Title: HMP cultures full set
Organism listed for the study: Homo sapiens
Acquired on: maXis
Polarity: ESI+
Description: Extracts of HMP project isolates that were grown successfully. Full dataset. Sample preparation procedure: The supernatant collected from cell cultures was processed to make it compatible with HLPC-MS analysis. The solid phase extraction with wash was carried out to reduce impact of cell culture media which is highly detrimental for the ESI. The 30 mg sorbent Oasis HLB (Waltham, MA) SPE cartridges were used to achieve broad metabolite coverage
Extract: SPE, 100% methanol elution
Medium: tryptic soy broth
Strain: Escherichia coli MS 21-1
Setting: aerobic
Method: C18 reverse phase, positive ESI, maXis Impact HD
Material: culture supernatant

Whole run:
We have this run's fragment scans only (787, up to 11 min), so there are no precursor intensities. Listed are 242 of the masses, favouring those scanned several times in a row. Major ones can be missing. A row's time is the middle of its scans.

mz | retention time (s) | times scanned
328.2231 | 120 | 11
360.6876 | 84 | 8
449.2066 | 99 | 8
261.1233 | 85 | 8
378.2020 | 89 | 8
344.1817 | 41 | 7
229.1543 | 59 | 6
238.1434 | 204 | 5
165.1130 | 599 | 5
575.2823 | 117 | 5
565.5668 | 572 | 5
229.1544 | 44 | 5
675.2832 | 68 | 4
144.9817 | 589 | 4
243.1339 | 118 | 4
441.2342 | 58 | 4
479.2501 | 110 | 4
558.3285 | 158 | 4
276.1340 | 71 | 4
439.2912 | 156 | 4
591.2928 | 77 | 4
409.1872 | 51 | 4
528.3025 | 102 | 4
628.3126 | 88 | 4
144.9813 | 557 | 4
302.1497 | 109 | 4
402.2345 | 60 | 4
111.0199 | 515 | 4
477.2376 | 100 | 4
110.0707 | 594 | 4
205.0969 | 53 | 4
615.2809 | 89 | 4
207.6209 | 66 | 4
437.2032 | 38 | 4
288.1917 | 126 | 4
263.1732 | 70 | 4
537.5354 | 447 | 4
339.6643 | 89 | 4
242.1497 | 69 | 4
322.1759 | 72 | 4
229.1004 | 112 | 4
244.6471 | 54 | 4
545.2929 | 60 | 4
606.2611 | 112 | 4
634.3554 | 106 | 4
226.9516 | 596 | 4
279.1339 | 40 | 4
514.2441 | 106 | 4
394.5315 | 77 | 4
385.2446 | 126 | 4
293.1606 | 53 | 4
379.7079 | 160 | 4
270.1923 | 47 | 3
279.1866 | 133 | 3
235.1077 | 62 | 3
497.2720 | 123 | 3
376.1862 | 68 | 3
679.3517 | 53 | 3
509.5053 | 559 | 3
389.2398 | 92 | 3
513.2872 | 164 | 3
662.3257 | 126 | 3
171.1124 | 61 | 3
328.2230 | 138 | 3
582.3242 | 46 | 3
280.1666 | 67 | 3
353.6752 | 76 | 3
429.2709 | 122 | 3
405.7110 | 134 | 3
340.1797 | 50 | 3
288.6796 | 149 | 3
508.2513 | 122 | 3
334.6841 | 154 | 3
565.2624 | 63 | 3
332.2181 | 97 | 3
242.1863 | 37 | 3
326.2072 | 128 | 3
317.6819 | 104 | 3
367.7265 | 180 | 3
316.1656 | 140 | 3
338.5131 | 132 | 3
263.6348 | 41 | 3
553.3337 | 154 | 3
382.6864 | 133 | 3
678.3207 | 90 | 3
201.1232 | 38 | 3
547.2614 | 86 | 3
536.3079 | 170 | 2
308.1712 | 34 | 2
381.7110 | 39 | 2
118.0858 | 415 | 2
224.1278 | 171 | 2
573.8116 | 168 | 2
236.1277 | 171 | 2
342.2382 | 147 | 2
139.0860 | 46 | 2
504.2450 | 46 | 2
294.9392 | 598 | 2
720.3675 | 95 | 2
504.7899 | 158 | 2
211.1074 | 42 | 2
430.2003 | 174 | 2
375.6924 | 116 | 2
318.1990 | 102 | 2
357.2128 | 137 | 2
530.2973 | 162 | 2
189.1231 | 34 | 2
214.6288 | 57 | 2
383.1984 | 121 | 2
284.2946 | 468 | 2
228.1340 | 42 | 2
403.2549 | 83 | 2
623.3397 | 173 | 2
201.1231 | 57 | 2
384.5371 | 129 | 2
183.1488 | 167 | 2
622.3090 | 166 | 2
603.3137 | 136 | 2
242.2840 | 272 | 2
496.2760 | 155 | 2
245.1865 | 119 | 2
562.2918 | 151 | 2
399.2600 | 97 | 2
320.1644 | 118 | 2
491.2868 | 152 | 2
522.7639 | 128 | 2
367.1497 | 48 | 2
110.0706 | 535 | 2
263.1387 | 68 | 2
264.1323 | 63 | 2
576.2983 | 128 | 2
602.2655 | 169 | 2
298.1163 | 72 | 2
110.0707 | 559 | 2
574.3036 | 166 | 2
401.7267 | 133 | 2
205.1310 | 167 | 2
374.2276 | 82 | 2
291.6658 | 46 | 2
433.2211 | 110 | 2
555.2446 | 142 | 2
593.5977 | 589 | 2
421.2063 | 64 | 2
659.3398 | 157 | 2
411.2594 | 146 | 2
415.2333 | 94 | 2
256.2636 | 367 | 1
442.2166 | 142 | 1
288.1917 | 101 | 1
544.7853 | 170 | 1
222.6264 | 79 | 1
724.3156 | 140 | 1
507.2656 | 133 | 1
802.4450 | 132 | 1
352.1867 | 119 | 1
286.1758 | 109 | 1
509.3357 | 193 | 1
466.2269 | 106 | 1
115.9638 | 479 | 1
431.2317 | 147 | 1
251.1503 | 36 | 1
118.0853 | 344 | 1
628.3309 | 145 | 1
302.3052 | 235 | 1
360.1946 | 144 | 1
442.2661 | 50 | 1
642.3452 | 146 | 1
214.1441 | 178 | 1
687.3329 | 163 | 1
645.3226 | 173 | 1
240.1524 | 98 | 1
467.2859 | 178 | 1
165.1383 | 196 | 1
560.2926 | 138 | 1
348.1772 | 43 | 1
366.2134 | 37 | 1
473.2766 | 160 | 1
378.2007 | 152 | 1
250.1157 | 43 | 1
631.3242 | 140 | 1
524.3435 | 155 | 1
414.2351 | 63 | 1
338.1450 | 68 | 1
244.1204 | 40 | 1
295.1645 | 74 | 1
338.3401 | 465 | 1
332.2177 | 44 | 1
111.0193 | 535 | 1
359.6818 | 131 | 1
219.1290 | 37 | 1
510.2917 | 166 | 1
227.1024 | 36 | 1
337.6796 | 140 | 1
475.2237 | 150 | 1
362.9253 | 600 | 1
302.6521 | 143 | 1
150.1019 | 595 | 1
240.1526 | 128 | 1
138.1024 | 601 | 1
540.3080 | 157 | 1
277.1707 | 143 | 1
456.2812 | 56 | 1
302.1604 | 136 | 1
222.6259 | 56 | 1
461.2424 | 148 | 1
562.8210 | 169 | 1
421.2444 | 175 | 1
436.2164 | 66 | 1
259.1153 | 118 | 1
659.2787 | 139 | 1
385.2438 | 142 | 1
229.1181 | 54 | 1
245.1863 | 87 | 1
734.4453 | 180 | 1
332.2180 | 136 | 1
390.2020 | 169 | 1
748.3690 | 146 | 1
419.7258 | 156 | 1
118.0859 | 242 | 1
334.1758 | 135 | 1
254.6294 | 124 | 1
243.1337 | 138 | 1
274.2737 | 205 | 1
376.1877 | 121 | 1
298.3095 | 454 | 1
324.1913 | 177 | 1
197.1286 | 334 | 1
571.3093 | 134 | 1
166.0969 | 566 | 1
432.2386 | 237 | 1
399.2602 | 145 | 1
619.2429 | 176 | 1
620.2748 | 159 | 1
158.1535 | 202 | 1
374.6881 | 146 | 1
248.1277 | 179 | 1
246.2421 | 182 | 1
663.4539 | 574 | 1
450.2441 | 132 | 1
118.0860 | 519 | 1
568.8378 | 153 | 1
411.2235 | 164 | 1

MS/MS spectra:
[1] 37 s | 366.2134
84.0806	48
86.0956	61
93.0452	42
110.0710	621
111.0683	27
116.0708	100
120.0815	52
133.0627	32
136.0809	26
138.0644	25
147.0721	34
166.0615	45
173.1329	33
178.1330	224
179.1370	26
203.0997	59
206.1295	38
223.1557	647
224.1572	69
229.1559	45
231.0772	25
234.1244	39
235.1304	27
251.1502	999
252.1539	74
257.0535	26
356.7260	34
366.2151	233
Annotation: Tentatively CC(C)CC(N)C(=O)NC(Cc1cnc[nH]1)C(=O)N1CCCC1C(=O)O or a related isomer (C17H27N5O4, [M+H]+).
Ranked candidates for C17H27N5O4 [M+H]+: CC(C)CC(N)C(=O)NC(Cc1cnc[nH]1)C(=O)N1CCCC1C(=O)O 0.39; CCC(C)C(N)C(=O)NC(Cc1cnc[nH]1)C(=O)N1CCCC1C(=O)O 0.17; something else 0.44
Peak assignments: 366.2151: C17H28N5O4+ (precursor); 251.1502: C12H19N4O2+; 223.1557: C11H19N4O+; 178.1330: C10H16N3+; 166.0615: C7H8N3O2+; 120.0815: C8H10N+; 116.0708: C5H10NO2+; 110.0710: C5H8N3+; 93.0452: C5H5N2+; 86.0956: C5H12N+; 84.0806: C5H10N+

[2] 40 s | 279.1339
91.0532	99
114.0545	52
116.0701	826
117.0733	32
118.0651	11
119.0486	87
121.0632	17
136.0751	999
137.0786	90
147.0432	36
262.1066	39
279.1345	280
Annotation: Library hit: tyrosyl-proline; C14H18N2O4; [M+H]+; NC(Cc1ccc(O)cc1)C(=O)N1CCCC1C(=O)O.
Peak assignments: 279.1345: C14H19N2O4+ (precursor); 262.1066: C14H16NO4+; 147.0432: C9H7O2+; 136.0751: C8H10NO+ tyrosine immonium; 121.0632: C8H9O+; 119.0486: C8H7O+; 116.0701: C5H10NO2+ (piece *N1CCCC1C(=O)O); 114.0545: C5H8NO2+ (piece *N1CCCC1C(=O)O); 91.0532: C7H7+ benzyl/tropylium

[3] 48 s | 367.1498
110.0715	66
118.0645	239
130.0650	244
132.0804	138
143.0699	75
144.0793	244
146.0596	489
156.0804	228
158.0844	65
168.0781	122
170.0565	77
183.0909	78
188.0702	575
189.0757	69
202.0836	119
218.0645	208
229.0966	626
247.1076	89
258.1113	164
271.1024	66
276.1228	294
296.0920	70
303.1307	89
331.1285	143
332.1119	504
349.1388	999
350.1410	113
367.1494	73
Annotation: [M+H]+ of C17H22N2O7; probably 1-beta-D-Glucopyranosyl-L-tryptophan, NC(Cc1cn(C2OC(CO)C(O)C(O)C2O)c2ccccc12)C(=O)O or a near isomer.
Peak assignments: 367.1494: C17H23N2O7+ (precursor); 349.1388: C17H21N2O6+; 332.1119: C17H18NO6+; 331.1285: C17H19N2O5+; 296.0920: C17H14NO4+; 276.1228: C15H18NO4+; 258.1113: C15H16NO3+; 247.1076: C13H15N2O3+; 229.0966: C13H13N2O2+; 218.0645: C8H12NO6+; 188.0702: C11H10NO2+; 183.0909: C12H11N2+; 168.0781: C9H12O3+•; 156.0804: C11H10N+; 146.0596: C9H8NO+; 144.0793: C10H10N+; 143.0699: C7H11O3+; 132.0804: C9H10N+; 130.0650: C9H8N+; 118.0645: C8H8N+

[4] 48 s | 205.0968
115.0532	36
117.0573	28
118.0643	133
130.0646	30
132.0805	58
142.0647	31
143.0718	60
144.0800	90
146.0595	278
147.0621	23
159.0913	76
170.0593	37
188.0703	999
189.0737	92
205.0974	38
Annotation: Putatively Tryptophan (C11H12N2O2, [M+H]+): NC(Cc1c[nH]c2ccccc12)C(=O)O Alternative with the same formula: O=C(O)CNCc1c[nH]c2ccccc12. Compound class: Indoles and derivatives.
Peak assignments: 205.0974: C11H13N2O2+ (precursor); 188.0703: C11H10NO2+; 170.0593: C11H8NO+; 159.0913: C10H11N2+; 146.0595: C9H8NO+; 144.0800: C10H10N+; 142.0647: C10H8N+; 132.0805: C9H10N+; 130.0646: C9H8N+; 118.0643: C8H8N+; 115.0532: C9H7+

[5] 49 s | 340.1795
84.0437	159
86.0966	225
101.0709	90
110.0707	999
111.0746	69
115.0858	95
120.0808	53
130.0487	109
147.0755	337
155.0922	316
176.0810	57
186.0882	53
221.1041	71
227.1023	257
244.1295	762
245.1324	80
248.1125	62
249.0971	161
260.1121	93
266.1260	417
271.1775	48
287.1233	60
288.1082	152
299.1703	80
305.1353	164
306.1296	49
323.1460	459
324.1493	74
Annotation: Tentatively Alogliptin, Cn1c(=O)cc(N2CCCC(N)C2)n(Cc2ccccc2C#N)c1=O (C18H21N5O2, [M+H]+). This scan alone may not settle the call.
Ranked candidates for C18H21N5O2 [M+H]+: Alogliptin, Cn1c(=O)cc(N2CCCC(N)C2)n(Cc2ccccc2C#N)c1=O 0.50; something else 0.50
Peak assignments: 266.1260: C16H16N3O+; 260.1121: C12H14N5O2+; 248.1125: C11H14N5O2+; 244.1295: C13H16N4O+•; 221.1041: C10H13N4O2+; 176.0810: C9H10N3O+; 155.0922: C6H11N4O+; 120.0808: C8H10N+; 115.0858: C5H11N2O+; 110.0707: C5H8N3+; 101.0709: C4H9N2O+; 86.0966: C5H12N+; 84.0437: C4H6NO+

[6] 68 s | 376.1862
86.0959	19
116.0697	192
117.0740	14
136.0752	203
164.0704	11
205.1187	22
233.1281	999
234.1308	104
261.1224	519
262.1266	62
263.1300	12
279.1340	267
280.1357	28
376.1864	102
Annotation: [M+H]+ of C19H25N3O5; probably Pro-Tyr-Pro, O=C(NC(Cc1ccc(O)cc1)C(=O)N1CCCC1C(=O)O)C1CCCN1 or a near isomer.
Peak assignments: 376.1864: C19H26N3O5+ (precursor); 279.1340: C14H19N2O4+; 261.1224: C14H17N2O3+; 233.1281: C13H17N2O2+; 136.0752: C8H10NO+; 116.0697: C5H10NO2+

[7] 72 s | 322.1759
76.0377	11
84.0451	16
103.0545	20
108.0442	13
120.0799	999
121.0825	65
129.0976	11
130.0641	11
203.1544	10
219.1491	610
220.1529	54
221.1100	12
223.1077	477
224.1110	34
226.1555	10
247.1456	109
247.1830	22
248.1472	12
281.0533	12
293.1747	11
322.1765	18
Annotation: [M+H]+ of C16H23N3O4; probably Val-Phe-Gly, CC(C)C(N)C(=O)NC(Cc1ccccc1)C(=O)NCC(=O)O or a near isomer. Class: Polypeptides.
Peak assignments: 322.1765: C16H24N3O4+ (precursor); 223.1077: C11H15N2O3+; 219.1491: C13H19N2O+; 120.0799: C8H10N+

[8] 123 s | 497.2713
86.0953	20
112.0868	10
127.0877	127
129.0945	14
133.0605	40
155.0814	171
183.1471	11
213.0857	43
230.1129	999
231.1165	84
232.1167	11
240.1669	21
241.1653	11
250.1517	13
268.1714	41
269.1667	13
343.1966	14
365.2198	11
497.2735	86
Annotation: Tentatively CCC(C)C(NC(=O)C1CCCN1C(=O)CN)C(=O)N1CCCC1C(=O)NC(CC(N)=O)C(=O)O or a related isomer (C22H36N6O7, [M+H]+). Class: Polypeptides.
Peak assignments: 497.2735: C22H37N6O7+ (precursor); 230.1129: C9H16N3O4+; 213.0857: C9H13N2O4+; 155.0814: C7H11N2O2+; 133.0605: C4H9N2O3+

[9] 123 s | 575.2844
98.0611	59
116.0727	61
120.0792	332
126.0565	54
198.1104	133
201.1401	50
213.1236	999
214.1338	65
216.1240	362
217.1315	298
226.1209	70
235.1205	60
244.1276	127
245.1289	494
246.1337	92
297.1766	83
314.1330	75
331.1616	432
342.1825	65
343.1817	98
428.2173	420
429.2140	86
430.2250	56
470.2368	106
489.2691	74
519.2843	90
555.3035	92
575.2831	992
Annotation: Tentatively NC(=O)CCC(NC(=O)C1CCCN1C(=O)C1CCCN1C(=O)C(N)Cc1ccccc1)C(=O)NC(CO)C(=O)O or a related isomer (C27H38N6O8, [M+H]+).
Peak assignments: 575.2831: C27H39N6O8+ (precursor); 470.2368: C24H32N5O5+; 429.2140: C22H29N4O5+; 428.2173: C23H30N3O5+; 343.1817: C11H27N4O8+; 314.1330: C13H20N3O6+; 297.1766: C10H25N4O6+; 245.1289: C14H17N2O2+; 244.1276: C10H18N3O4+; 226.1209: C15H16NO+; 214.1338: C13H16N3+; 213.1236: C10H17N2O3+; 120.0792: C8H10N+

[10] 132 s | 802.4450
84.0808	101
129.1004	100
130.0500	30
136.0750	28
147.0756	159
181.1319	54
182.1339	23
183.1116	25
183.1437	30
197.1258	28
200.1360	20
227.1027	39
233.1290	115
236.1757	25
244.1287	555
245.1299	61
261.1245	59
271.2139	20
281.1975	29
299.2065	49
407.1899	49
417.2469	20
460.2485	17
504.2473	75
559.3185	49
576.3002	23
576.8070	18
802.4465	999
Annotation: Tentatively CC(NC(=O)C(N)CCCCN)C(=O)NC(C(=O)N1CCCC1C(=O)NC(Cc1ccc(O)cc1)C(=O)N1CCCC1C(=O)NC(CCC(N)=O)C(=O)O)C(C)C or a related isomer (C38H59N9O10, [M+H]+). Class: Carboxylic acids and derivatives.
Peak assignments: 802.4465: C38H60N9O10+ (precursor); 299.2065: C14H27N4O3+; 281.1975: C14H25N4O2+; 236.1757: C13H22N3O+; 233.1290: C13H17N2O2+; 183.1116: C9H15N2O2+; 147.0756: C5H11N2O3+; 136.0750: C8H10NO+; 130.0500: C5H8NO3+; 84.0808: C5H10N+

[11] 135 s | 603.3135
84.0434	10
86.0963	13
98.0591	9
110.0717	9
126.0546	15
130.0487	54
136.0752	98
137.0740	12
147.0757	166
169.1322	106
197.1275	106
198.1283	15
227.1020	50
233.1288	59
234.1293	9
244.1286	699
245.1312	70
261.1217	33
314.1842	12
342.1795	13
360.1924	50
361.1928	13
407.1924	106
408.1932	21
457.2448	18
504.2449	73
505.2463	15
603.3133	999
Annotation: [M+H]+ of C29H42N6O8; probably CC(C)C(N)C(=O)N1CCCC1C(=O)NC(Cc1ccc(O)cc1)C(=O)N1CCCC1C(=O)NC(CCC(N)=O)C(=O)O or a near isomer. Class: Polypeptides.
Peak assignments: 603.3133: C29H43N6O8+ (precursor); 504.2449: C24H34N5O7+; 261.1217: C14H17N2O3+; 244.1286: C10H18N3O4+; 233.1288: C13H17N2O2+; 197.1275: C10H17N2O2+; 169.1322: C9H17N2O+; 147.0757: C5H11N2O3+; 136.0752: C8H10NO+; 130.0487: C5H8NO3+

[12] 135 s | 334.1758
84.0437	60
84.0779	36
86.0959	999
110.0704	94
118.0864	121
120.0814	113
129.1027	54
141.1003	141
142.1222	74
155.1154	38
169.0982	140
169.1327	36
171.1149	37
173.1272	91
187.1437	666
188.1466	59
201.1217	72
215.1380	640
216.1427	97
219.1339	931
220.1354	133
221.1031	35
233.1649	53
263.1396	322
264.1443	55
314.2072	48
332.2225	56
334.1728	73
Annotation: Tentatively Ala-Pro-Phe, CC(N)C(=O)N1CCCC1C(=O)NC(Cc1ccccc1)C(=O)O or a related isomer (C17H23N3O4, [M+H]+).
Peak assignments: 334.1728: C17H24N3O4+ (precursor); 263.1396: C14H19N2O3+; 233.1649: C14H21N2O+; 219.1339: C9H19N2O4+; 215.1380: C10H19N2O3+; 201.1217: C9H17N2O3+; 187.1437: C9H19N2O2+; 173.1272: C8H17N2O2+; 142.1222: C8H16NO+; 129.1027: C6H13N2O+; 120.0814: C8H10N+; 118.0864: C5H12NO2+; 110.0704: C5H8N3+; 86.0959: C5H12N+; 84.0437: C4H6NO+

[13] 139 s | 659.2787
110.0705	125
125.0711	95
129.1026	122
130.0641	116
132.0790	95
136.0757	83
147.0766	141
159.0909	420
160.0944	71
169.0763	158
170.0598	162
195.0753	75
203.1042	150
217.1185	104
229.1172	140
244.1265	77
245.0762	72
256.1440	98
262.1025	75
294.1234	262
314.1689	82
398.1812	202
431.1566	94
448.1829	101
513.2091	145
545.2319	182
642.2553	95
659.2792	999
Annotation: [M+H]+ of C29H38N8O10; probably NC(=O)CCC(NC(=O)C(CC(=O)O)NC(=O)C(Cc1c[nH]c2ccccc12)NC(=O)C1CCCN1C(=O)C(N)CC(N)=O)C(=O)O or a near isomer. Class: Polypeptides.
Peak assignments: 659.2792: C29H39N8O10+ (precursor); 314.1689: C14H24N3O5+; 294.1234: C17H16N3O2+; 256.1440: C15H18N3O+; 244.1265: C8H16N6O3+•; 203.1042: C9H11N6+; 195.0753: C9H11N2O3+; 170.0598: C11H8NO+; 169.0763: C11H9N2+; 159.0909: C10H11N2+; 147.0766: C5H11N2O3+; 136.0757: C8H10NO+; 130.0641: C9H8N+; 129.1026: C6H13N2O+; 125.0711: C6H9N2O+; 110.0705: C5H8N3+

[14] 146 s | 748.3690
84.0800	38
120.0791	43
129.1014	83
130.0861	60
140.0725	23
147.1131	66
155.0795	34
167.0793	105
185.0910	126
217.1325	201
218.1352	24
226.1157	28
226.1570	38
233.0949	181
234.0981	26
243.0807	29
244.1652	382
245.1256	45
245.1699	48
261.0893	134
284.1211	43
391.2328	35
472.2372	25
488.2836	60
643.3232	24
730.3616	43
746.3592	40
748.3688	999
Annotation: [M+H]+ of C35H53N7O9S; probably CSCCC(NC(=O)C(N)CCC(=O)O)C(=O)N1CCCC1C(=O)NC(Cc1ccccc1)C(=O)N1CCCC1C(=O)NC(CCCCN)C(=O)O or a near isomer. Class: Polypeptides.
Peak assignments: 748.3688: C35H54N7O9S+ (precursor); 730.3616: C35H52N7O8S+; 244.1652: C11H22N3O3+; 226.1570: C16H20N+; 217.1325: C13H17N2O+; 185.0910: C8H13N2O3+; 147.1131: C6H15N2O2+; 130.0861: C6H12NO2+; 129.1014: C6H13N2O+; 84.0800: C5H10N+

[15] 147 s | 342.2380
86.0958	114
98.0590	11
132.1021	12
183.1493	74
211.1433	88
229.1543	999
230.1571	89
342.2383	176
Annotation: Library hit: diprotin A; C17H31N3O4; [M+H]+; CCC(C)C(N)C(=O)N1CCCC1C(=O)NC(C(=O)O)C(C)CC. Isomers are not excluded. Belongs to Organic acids and derivatives > Carboxylic acids and derivatives.
Peak assignments: 342.2383: C17H32N3O4+ (precursor); 229.1543: C11H21N2O3+; 211.1433: C11H19N2O2+; 183.1493: C10H19N2O+; 132.1021: C6H14NO2+; 98.0590: C5H8NO+; 86.0958: C5H12N+

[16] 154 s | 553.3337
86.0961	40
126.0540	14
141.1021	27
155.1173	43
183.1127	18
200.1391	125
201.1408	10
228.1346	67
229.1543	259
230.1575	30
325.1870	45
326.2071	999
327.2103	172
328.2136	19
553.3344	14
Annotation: Tentatively CCC(C)C(NC(=O)C(N)CC(N)=O)C(=O)N1CCCC1C(=O)N1CCCC1C(=O)NC(CC(C)C)C(=O)O or a related isomer (C26H44N6O7, [M+H]+). Class: Polypeptides.
Peak assignments: 553.3344: C26H45N6O7+ (precursor); 326.2071: C16H28N3O4+; 325.1870: C15H25N4O4+; 229.1543: C11H21N2O3+; 228.1346: C10H18N3O3+; 200.1391: C9H18N3O2+; 155.1173: C8H15N2O+

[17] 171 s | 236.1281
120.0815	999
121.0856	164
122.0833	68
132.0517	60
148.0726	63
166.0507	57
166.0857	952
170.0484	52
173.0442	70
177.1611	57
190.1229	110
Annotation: Tentatively Phe-C4:0, CCCC(=O)NC(Cc1ccccc1)C(=O)O (C13H17NO3, [M+H]+).
Ranked candidates for C13H17NO3 [M+H]+: Phe-C4:0, CCCC(=O)NC(Cc1ccccc1)C(=O)O 0.52; 2-(2-methylpropanoylamino)-3-phenylpropanoic acid, CC(C)C(=O)NC(Cc1ccccc1)C(=O)O 0.18; something else 0.30
Peak assignments: 190.1229: C12H16NO+; 166.0857: C9H12NO2+; 166.0507: C8H8NO3+; 120.0815: C8H10N+

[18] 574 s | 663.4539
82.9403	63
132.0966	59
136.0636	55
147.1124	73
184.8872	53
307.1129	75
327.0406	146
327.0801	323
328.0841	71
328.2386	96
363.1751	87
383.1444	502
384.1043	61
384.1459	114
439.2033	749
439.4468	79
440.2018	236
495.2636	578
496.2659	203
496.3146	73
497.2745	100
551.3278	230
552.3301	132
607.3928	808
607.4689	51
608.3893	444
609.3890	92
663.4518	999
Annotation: [M+H]+ of C42H63O4P. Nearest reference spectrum Tris(2,4-di-tert-butylphenyl)phosphate, CC(C)(C)c1ccc(OP(=O)(Oc2ccc(C(C)(C)C)cc2C(C)(C)C)Oc2ccc(C(C)(C)C)cc2C(C)(C)C)c(C(C)(C)C)c1; the fit is partial, so an isomer is as likely.
Peak assignments: 663.4518: C42H64O4P+ (precursor); 607.3928: C38H56O4P+; 551.3278: C34H48O4P+; 495.2636: C30H40O4P+; 439.2033: C26H32O4P+

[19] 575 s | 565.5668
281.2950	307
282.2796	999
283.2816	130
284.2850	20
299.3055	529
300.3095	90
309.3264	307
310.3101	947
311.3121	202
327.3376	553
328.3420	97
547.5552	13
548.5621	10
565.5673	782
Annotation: [M+H]+ of C36H72N2O2; probably N-[2-(hexadecanoylamino)ethyl]octadecanamide, CCCCCCCCCCCCCCCCCC(=O)NCCNC(=O)CCCCCCCCCCCCCCC or a near isomer. Class: Fatty Acyls.
Peak assignments: 565.5673: C36H73N2O2+ (precursor); 327.3376: C20H43N2O+; 310.3101: C20H40NO+; 309.3264: C20H41N2+; 299.3055: C18H39N2O+; 282.2796: C18H36NO+; 281.2950: C18H37N2+

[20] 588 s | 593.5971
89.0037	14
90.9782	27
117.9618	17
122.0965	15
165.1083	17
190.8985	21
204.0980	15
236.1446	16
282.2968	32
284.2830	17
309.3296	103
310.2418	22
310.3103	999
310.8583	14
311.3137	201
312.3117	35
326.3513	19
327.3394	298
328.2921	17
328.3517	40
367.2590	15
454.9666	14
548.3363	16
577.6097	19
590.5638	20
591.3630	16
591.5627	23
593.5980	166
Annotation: Tentatively CCCCCCCCCCCCCCCCCC(=O)NCCNC(=O)CCCCCCCCCCCCCCCCC or a related isomer (C38H76N2O2, [M+H]+). Class: Fatty Acyls. This scan alone may not settle the call.
Peak assignments: 593.5980: C38H77N2O2+ (precursor); 310.3103: C20H40NO+

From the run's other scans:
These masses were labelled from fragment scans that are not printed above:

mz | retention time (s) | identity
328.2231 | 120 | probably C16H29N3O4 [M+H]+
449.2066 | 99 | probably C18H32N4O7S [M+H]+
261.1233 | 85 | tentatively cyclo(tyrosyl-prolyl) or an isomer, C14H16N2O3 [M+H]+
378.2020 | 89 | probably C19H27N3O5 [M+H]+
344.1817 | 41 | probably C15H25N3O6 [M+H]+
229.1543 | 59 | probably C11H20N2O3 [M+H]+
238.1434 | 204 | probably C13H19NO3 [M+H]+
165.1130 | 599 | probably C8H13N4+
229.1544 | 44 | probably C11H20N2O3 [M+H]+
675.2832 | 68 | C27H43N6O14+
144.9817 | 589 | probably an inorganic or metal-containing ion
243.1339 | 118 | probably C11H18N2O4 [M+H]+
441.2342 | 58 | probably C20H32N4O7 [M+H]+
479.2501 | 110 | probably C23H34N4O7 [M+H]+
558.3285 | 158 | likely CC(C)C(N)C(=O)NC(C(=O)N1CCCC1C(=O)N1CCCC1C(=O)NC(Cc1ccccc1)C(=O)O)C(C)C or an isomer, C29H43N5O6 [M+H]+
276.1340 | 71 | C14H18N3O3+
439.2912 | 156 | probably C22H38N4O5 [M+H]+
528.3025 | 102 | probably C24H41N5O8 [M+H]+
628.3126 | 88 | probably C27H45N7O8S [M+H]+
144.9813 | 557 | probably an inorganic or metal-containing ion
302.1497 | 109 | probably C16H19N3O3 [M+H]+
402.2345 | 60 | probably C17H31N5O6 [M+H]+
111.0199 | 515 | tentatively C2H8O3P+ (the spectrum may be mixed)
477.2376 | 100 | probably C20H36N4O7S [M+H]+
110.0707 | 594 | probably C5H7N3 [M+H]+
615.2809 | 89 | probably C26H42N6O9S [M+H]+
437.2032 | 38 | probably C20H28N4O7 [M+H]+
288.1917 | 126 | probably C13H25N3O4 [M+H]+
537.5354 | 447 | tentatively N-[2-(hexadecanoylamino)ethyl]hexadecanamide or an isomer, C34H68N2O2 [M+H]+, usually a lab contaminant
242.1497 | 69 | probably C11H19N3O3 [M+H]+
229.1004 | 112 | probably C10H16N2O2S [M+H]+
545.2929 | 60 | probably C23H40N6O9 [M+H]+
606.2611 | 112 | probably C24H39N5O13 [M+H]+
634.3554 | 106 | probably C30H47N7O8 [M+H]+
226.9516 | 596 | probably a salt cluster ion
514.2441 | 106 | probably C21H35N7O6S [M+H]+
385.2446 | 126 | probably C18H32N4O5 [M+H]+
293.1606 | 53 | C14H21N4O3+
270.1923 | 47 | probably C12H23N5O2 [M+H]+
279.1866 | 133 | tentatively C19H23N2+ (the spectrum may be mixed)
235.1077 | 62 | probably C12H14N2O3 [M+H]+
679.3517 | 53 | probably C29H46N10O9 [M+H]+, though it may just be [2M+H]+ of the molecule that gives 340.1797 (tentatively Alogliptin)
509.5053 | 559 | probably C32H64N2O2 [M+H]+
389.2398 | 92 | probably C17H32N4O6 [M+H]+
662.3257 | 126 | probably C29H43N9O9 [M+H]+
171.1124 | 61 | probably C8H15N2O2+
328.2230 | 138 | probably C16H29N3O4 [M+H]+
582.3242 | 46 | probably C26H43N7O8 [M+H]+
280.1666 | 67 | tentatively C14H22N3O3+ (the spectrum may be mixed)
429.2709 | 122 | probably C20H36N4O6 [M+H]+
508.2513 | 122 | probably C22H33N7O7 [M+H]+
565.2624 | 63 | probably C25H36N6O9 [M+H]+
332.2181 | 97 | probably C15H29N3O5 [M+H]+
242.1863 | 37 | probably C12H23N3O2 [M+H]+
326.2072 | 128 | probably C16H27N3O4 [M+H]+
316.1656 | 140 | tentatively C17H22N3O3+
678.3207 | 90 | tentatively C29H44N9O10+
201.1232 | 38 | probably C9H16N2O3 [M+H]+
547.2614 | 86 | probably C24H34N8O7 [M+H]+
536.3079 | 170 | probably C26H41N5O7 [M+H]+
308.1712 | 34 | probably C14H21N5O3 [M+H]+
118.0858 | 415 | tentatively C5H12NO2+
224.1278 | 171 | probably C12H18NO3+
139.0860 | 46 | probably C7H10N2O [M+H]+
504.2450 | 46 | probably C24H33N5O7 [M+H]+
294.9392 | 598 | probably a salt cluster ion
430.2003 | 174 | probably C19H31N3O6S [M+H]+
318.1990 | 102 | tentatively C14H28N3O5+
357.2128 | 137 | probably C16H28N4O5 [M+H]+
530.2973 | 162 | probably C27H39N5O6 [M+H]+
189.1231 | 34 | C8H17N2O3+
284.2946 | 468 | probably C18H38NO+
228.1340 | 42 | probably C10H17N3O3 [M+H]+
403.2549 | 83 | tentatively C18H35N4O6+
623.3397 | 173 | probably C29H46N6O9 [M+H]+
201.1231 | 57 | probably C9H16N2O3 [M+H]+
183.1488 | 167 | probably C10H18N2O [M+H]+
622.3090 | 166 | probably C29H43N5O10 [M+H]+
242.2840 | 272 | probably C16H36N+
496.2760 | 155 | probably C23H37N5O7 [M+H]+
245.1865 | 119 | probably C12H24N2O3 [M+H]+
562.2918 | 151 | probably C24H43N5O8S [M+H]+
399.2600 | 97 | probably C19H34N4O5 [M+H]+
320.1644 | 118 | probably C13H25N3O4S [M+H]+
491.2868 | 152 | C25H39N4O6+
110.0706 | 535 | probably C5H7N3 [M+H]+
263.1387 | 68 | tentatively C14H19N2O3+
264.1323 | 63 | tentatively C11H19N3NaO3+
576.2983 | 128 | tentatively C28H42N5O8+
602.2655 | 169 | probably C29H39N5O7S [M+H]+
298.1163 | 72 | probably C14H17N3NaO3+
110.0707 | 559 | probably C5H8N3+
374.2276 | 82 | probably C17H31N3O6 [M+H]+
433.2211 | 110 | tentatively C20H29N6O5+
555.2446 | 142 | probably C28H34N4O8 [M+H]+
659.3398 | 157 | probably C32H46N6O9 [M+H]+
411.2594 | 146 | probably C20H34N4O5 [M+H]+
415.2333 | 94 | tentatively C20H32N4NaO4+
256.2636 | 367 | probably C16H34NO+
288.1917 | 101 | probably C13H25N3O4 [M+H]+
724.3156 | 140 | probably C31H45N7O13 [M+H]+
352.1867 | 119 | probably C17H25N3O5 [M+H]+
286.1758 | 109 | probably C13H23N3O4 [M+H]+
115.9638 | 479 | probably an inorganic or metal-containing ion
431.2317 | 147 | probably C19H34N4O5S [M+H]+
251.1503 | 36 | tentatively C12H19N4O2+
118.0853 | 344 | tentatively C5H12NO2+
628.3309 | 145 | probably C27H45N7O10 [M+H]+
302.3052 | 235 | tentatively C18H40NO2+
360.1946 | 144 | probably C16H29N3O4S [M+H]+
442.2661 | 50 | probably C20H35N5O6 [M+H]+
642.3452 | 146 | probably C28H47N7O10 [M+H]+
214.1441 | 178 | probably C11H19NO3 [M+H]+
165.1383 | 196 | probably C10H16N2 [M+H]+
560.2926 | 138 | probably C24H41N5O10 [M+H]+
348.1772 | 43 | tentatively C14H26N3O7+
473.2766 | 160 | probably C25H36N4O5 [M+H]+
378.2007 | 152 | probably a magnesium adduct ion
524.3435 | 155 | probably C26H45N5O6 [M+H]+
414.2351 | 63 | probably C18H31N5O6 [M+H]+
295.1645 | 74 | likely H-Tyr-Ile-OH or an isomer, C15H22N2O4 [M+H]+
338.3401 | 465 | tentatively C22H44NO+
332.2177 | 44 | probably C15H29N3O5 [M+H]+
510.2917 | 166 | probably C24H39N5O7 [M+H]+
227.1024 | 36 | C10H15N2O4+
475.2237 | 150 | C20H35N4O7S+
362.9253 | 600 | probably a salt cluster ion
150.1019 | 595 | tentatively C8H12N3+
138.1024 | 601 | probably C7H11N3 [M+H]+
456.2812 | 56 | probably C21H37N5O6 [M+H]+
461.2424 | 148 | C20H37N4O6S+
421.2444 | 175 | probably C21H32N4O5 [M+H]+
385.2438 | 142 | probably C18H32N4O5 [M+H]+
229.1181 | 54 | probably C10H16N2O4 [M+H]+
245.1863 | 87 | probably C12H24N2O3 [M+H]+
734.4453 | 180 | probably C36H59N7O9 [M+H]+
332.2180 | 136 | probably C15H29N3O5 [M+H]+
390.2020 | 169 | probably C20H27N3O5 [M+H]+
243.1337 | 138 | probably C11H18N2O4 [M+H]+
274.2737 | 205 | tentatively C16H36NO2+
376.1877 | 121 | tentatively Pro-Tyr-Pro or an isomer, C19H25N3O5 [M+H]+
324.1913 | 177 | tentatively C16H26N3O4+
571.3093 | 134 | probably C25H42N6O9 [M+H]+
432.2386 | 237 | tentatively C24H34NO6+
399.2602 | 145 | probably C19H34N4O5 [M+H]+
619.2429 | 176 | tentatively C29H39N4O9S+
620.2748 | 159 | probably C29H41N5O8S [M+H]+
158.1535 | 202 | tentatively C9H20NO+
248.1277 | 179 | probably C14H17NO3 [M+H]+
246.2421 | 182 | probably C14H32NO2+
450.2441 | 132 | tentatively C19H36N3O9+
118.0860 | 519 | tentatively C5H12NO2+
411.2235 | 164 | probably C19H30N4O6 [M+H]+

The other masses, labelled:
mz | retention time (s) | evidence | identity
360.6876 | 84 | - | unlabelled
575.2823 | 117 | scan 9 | tentatively NC(=O)CCC(NC(=O)C1CCCN1C(=O)C1CCCN1C(=O)C(N)Cc1ccccc1)C(=O)NC(CO)C(=O)O or an isomer, C27H38N6O8 [M+H]+
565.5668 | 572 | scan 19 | likely N-[2-(hexadecanoylamino)ethyl]octadecanamide or an isomer, C36H72N2O2 [M+H]+, usually a lab contaminant
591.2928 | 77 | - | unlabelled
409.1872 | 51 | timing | probably [2M+H]+ of the molecule that gives 205.0969 (putatively Tryptophan or an isomer)
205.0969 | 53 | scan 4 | putatively Tryptophan or an isomer, C11H12N2O2 [M+H]+
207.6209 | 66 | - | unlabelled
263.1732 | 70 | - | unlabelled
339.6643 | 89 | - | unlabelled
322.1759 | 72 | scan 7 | likely Val-Phe-Gly or an isomer, C16H23N3O4 [M+H]+
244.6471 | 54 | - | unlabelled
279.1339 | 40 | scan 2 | putatively tyrosyl-proline, C14H18N2O4 [M+H]+
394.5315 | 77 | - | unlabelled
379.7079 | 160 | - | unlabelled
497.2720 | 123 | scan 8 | tentatively CCC(C)C(NC(=O)C1CCCN1C(=O)CN)C(=O)N1CCCC1C(=O)NC(CC(N)=O)C(=O)O or an isomer, C22H36N6O7 [M+H]+
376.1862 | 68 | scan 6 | likely Pro-Tyr-Pro or an isomer, C19H25N3O5 [M+H]+
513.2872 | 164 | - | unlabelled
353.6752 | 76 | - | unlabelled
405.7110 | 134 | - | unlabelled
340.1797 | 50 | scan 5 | tentatively Alogliptin, C18H21N5O2 [M+H]+
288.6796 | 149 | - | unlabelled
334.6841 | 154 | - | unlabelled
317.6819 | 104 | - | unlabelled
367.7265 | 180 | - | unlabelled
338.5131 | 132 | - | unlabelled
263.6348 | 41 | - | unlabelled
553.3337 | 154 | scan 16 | tentatively CCC(C)C(NC(=O)C(N)CC(N)=O)C(=O)N1CCCC1C(=O)N1CCCC1C(=O)NC(CC(C)C)C(=O)O or an isomer, C26H44N6O7 [M+H]+
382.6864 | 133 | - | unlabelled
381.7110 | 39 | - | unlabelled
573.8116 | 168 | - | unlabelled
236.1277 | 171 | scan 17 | tentatively Phe-C4:0, C13H17NO3 [M+H]+
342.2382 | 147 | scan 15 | putatively diprotin A or an isomer, C17H31N3O4 [M+H]+
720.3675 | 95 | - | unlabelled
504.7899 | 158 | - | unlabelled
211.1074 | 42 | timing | probably [M+H-NH3]+ of the molecule that gives 228.1340 (C10H17N3O3)
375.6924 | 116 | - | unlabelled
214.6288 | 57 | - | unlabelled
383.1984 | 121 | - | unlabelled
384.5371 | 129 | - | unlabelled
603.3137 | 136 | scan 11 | likely CC(C)C(N)C(=O)N1CCCC1C(=O)NC(Cc1ccc(O)cc1)C(=O)N1CCCC1C(=O)NC(CCC(N)=O)C(=O)O or an isomer, C29H42N6O8 [M+H]+
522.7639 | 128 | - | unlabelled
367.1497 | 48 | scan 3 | likely 1-beta-D-Glucopyranosyl-L-tryptophan or an isomer, C17H22N2O7 [M+H]+
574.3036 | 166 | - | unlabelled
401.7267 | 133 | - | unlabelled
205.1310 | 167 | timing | probably [M+Na]+ of the molecule that gives 183.1488 (C10H18N2O)
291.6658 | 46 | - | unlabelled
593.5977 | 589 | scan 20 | tentatively CCCCCCCCCCCCCCCCCC(=O)NCCNC(=O)CCCCCCCCCCCCCCCCC or an isomer, C38H76N2O2 [M+H]+, usually a lab contaminant
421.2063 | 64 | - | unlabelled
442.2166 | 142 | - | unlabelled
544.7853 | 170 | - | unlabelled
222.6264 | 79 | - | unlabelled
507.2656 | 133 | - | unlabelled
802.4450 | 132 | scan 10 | tentatively CC(NC(=O)C(N)CCCCN)C(=O)NC(C(=O)N1CCCC1C(=O)NC(Cc1ccc(O)cc1)C(=O)N1CCCC1C(=O)NC(CCC(N)=O)C(=O)O)C(C)C or an isomer, C38H59N9O10 [M+H]+
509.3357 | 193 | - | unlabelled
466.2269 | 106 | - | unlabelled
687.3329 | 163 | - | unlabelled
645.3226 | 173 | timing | probably [M+Na]+ of the molecule that gives 623.3397 (C29H46N6O9)
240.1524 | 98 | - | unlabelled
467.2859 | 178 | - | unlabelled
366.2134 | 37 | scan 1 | tentatively CC(C)CC(N)C(=O)NC(Cc1cnc[nH]1)C(=O)N1CCCC1C(=O)O or an isomer, C17H27N5O4 [M+H]+
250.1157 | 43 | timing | probably [M+Na]+ of the molecule that gives 228.1340 (C10H17N3O3)
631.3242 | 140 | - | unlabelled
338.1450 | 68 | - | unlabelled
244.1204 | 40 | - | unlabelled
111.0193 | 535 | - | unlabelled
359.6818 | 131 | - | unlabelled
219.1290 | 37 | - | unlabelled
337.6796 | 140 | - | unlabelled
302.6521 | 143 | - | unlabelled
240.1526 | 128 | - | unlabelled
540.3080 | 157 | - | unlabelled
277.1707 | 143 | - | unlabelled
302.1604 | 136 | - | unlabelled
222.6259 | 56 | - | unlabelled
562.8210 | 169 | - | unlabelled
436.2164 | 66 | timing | probably [M+Na]+ of the molecule that gives 414.2351 (C18H31N5O6)
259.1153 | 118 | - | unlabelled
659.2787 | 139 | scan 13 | likely NC(=O)CCC(NC(=O)C(CC(=O)O)NC(=O)C(Cc1c[nH]c2ccccc12)NC(=O)C1CCCN1C(=O)C(N)CC(N)=O)C(=O)O or an isomer, C29H38N8O10 [M+H]+
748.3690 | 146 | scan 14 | likely CSCCC(NC(=O)C(N)CCC(=O)O)C(=O)N1CCCC1C(=O)NC(Cc1ccccc1)C(=O)N1CCCC1C(=O)NC(CCCCN)C(=O)O or an isomer, C35H53N7O9S [M+H]+
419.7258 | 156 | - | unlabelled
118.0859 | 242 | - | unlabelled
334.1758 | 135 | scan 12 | tentatively Ala-Pro-Phe or an isomer, C17H23N3O4 [M+H]+
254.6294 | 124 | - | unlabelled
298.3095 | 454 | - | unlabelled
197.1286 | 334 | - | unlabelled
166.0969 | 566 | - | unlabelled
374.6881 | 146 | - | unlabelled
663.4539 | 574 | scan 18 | tentatively Tris(2,4-di-tert-butylphenyl)phosphate or an isomer, C42H63O4P [M+H]+, usually a lab contaminant
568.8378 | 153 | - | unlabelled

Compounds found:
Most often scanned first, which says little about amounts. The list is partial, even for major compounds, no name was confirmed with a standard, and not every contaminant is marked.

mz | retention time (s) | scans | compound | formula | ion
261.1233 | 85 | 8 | tentatively cyclo(tyrosyl-prolyl) or an isomer | C14H16N2O3 | [M+H]+
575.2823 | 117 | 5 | tentatively NC(=O)CCC(NC(=O)C1CCCN1C(=O)C1CCCN1C(=O)C(N)Cc1ccccc1)C(=O)NC(CO)C(=O)O or an isomer | C27H38N6O8 | [M+H]+
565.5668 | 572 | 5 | likely N-[2-(hexadecanoylamino)ethyl]octadecanamide or an isomer, usually a lab contaminant | C36H72N2O2 | [M+H]+
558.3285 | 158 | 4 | likely CC(C)C(N)C(=O)NC(C(=O)N1CCCC1C(=O)N1CCCC1C(=O)NC(Cc1ccccc1)C(=O)O)C(C)C or an isomer | C29H43N5O6 | [M+H]+
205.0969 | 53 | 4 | putatively Tryptophan or an isomer | C11H12N2O2 | [M+H]+
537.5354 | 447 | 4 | tentatively N-[2-(hexadecanoylamino)ethyl]hexadecanamide or an isomer, usually a lab contaminant | C34H68N2O2 | [M+H]+
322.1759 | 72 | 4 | likely Val-Phe-Gly or an isomer | C16H23N3O4 | [M+H]+
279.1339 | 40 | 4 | putatively tyrosyl-proline | C14H18N2O4 | [M+H]+
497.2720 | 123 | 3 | tentatively CCC(C)C(NC(=O)C1CCCN1C(=O)CN)C(=O)N1CCCC1C(=O)NC(CC(N)=O)C(=O)O or an isomer | C22H36N6O7 | [M+H]+
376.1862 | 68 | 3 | likely Pro-Tyr-Pro or an isomer | C19H25N3O5 | [M+H]+
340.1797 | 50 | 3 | tentatively Alogliptin | C18H21N5O2 | [M+H]+
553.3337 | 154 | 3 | tentatively CCC(C)C(NC(=O)C(N)CC(N)=O)C(=O)N1CCCC1C(=O)N1CCCC1C(=O)NC(CC(C)C)C(=O)O or an isomer | C26H44N6O7 | [M+H]+
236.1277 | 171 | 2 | tentatively Phe-C4:0 | C13H17NO3 | [M+H]+
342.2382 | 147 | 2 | putatively diprotin A or an isomer | C17H31N3O4 | [M+H]+
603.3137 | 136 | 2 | likely CC(C)C(N)C(=O)N1CCCC1C(=O)NC(Cc1ccc(O)cc1)C(=O)N1CCCC1C(=O)NC(CCC(N)=O)C(=O)O or an isomer | C29H42N6O8 | [M+H]+
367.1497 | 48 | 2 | likely 1-beta-D-Glucopyranosyl-L-tryptophan or an isomer | C17H22N2O7 | [M+H]+
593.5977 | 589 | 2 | tentatively CCCCCCCCCCCCCCCCCC(=O)NCCNC(=O)CCCCCCCCCCCCCCCCC or an isomer, usually a lab contaminant | C38H76N2O2 | [M+H]+
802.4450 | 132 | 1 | tentatively CC(NC(=O)C(N)CCCCN)C(=O)NC(C(=O)N1CCCC1C(=O)NC(Cc1ccc(O)cc1)C(=O)N1CCCC1C(=O)NC(CCC(N)=O)C(=O)O)C(C)C or an isomer | C38H59N9O10 | [M+H]+
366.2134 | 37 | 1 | tentatively CC(C)CC(N)C(=O)NC(Cc1cnc[nH]1)C(=O)N1CCCC1C(=O)O or an isomer | C17H27N5O4 | [M+H]+
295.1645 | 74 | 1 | likely H-Tyr-Ile-OH or an isomer | C15H22N2O4 | [M+H]+
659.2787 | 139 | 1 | likely NC(=O)CCC(NC(=O)C(CC(=O)O)NC(=O)C(Cc1c[nH]c2ccccc12)NC(=O)C1CCCN1C(=O)C(N)CC(N)=O)C(=O)O or an isomer | C29H38N8O10 | [M+H]+
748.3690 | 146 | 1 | likely CSCCC(NC(=O)C(N)CCC(=O)O)C(=O)N1CCCC1C(=O)NC(Cc1ccccc1)C(=O)N1CCCC1C(=O)NC(CCCCN)C(=O)O or an isomer | C35H53N7O9S | [M+H]+
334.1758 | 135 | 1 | tentatively Ala-Pro-Phe or an isomer | C17H23N3O4 | [M+H]+
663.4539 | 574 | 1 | tentatively Tris(2,4-di-tert-butylphenyl)phosphate or an isomer, usually a lab contaminant | C42H63O4P | [M+H]+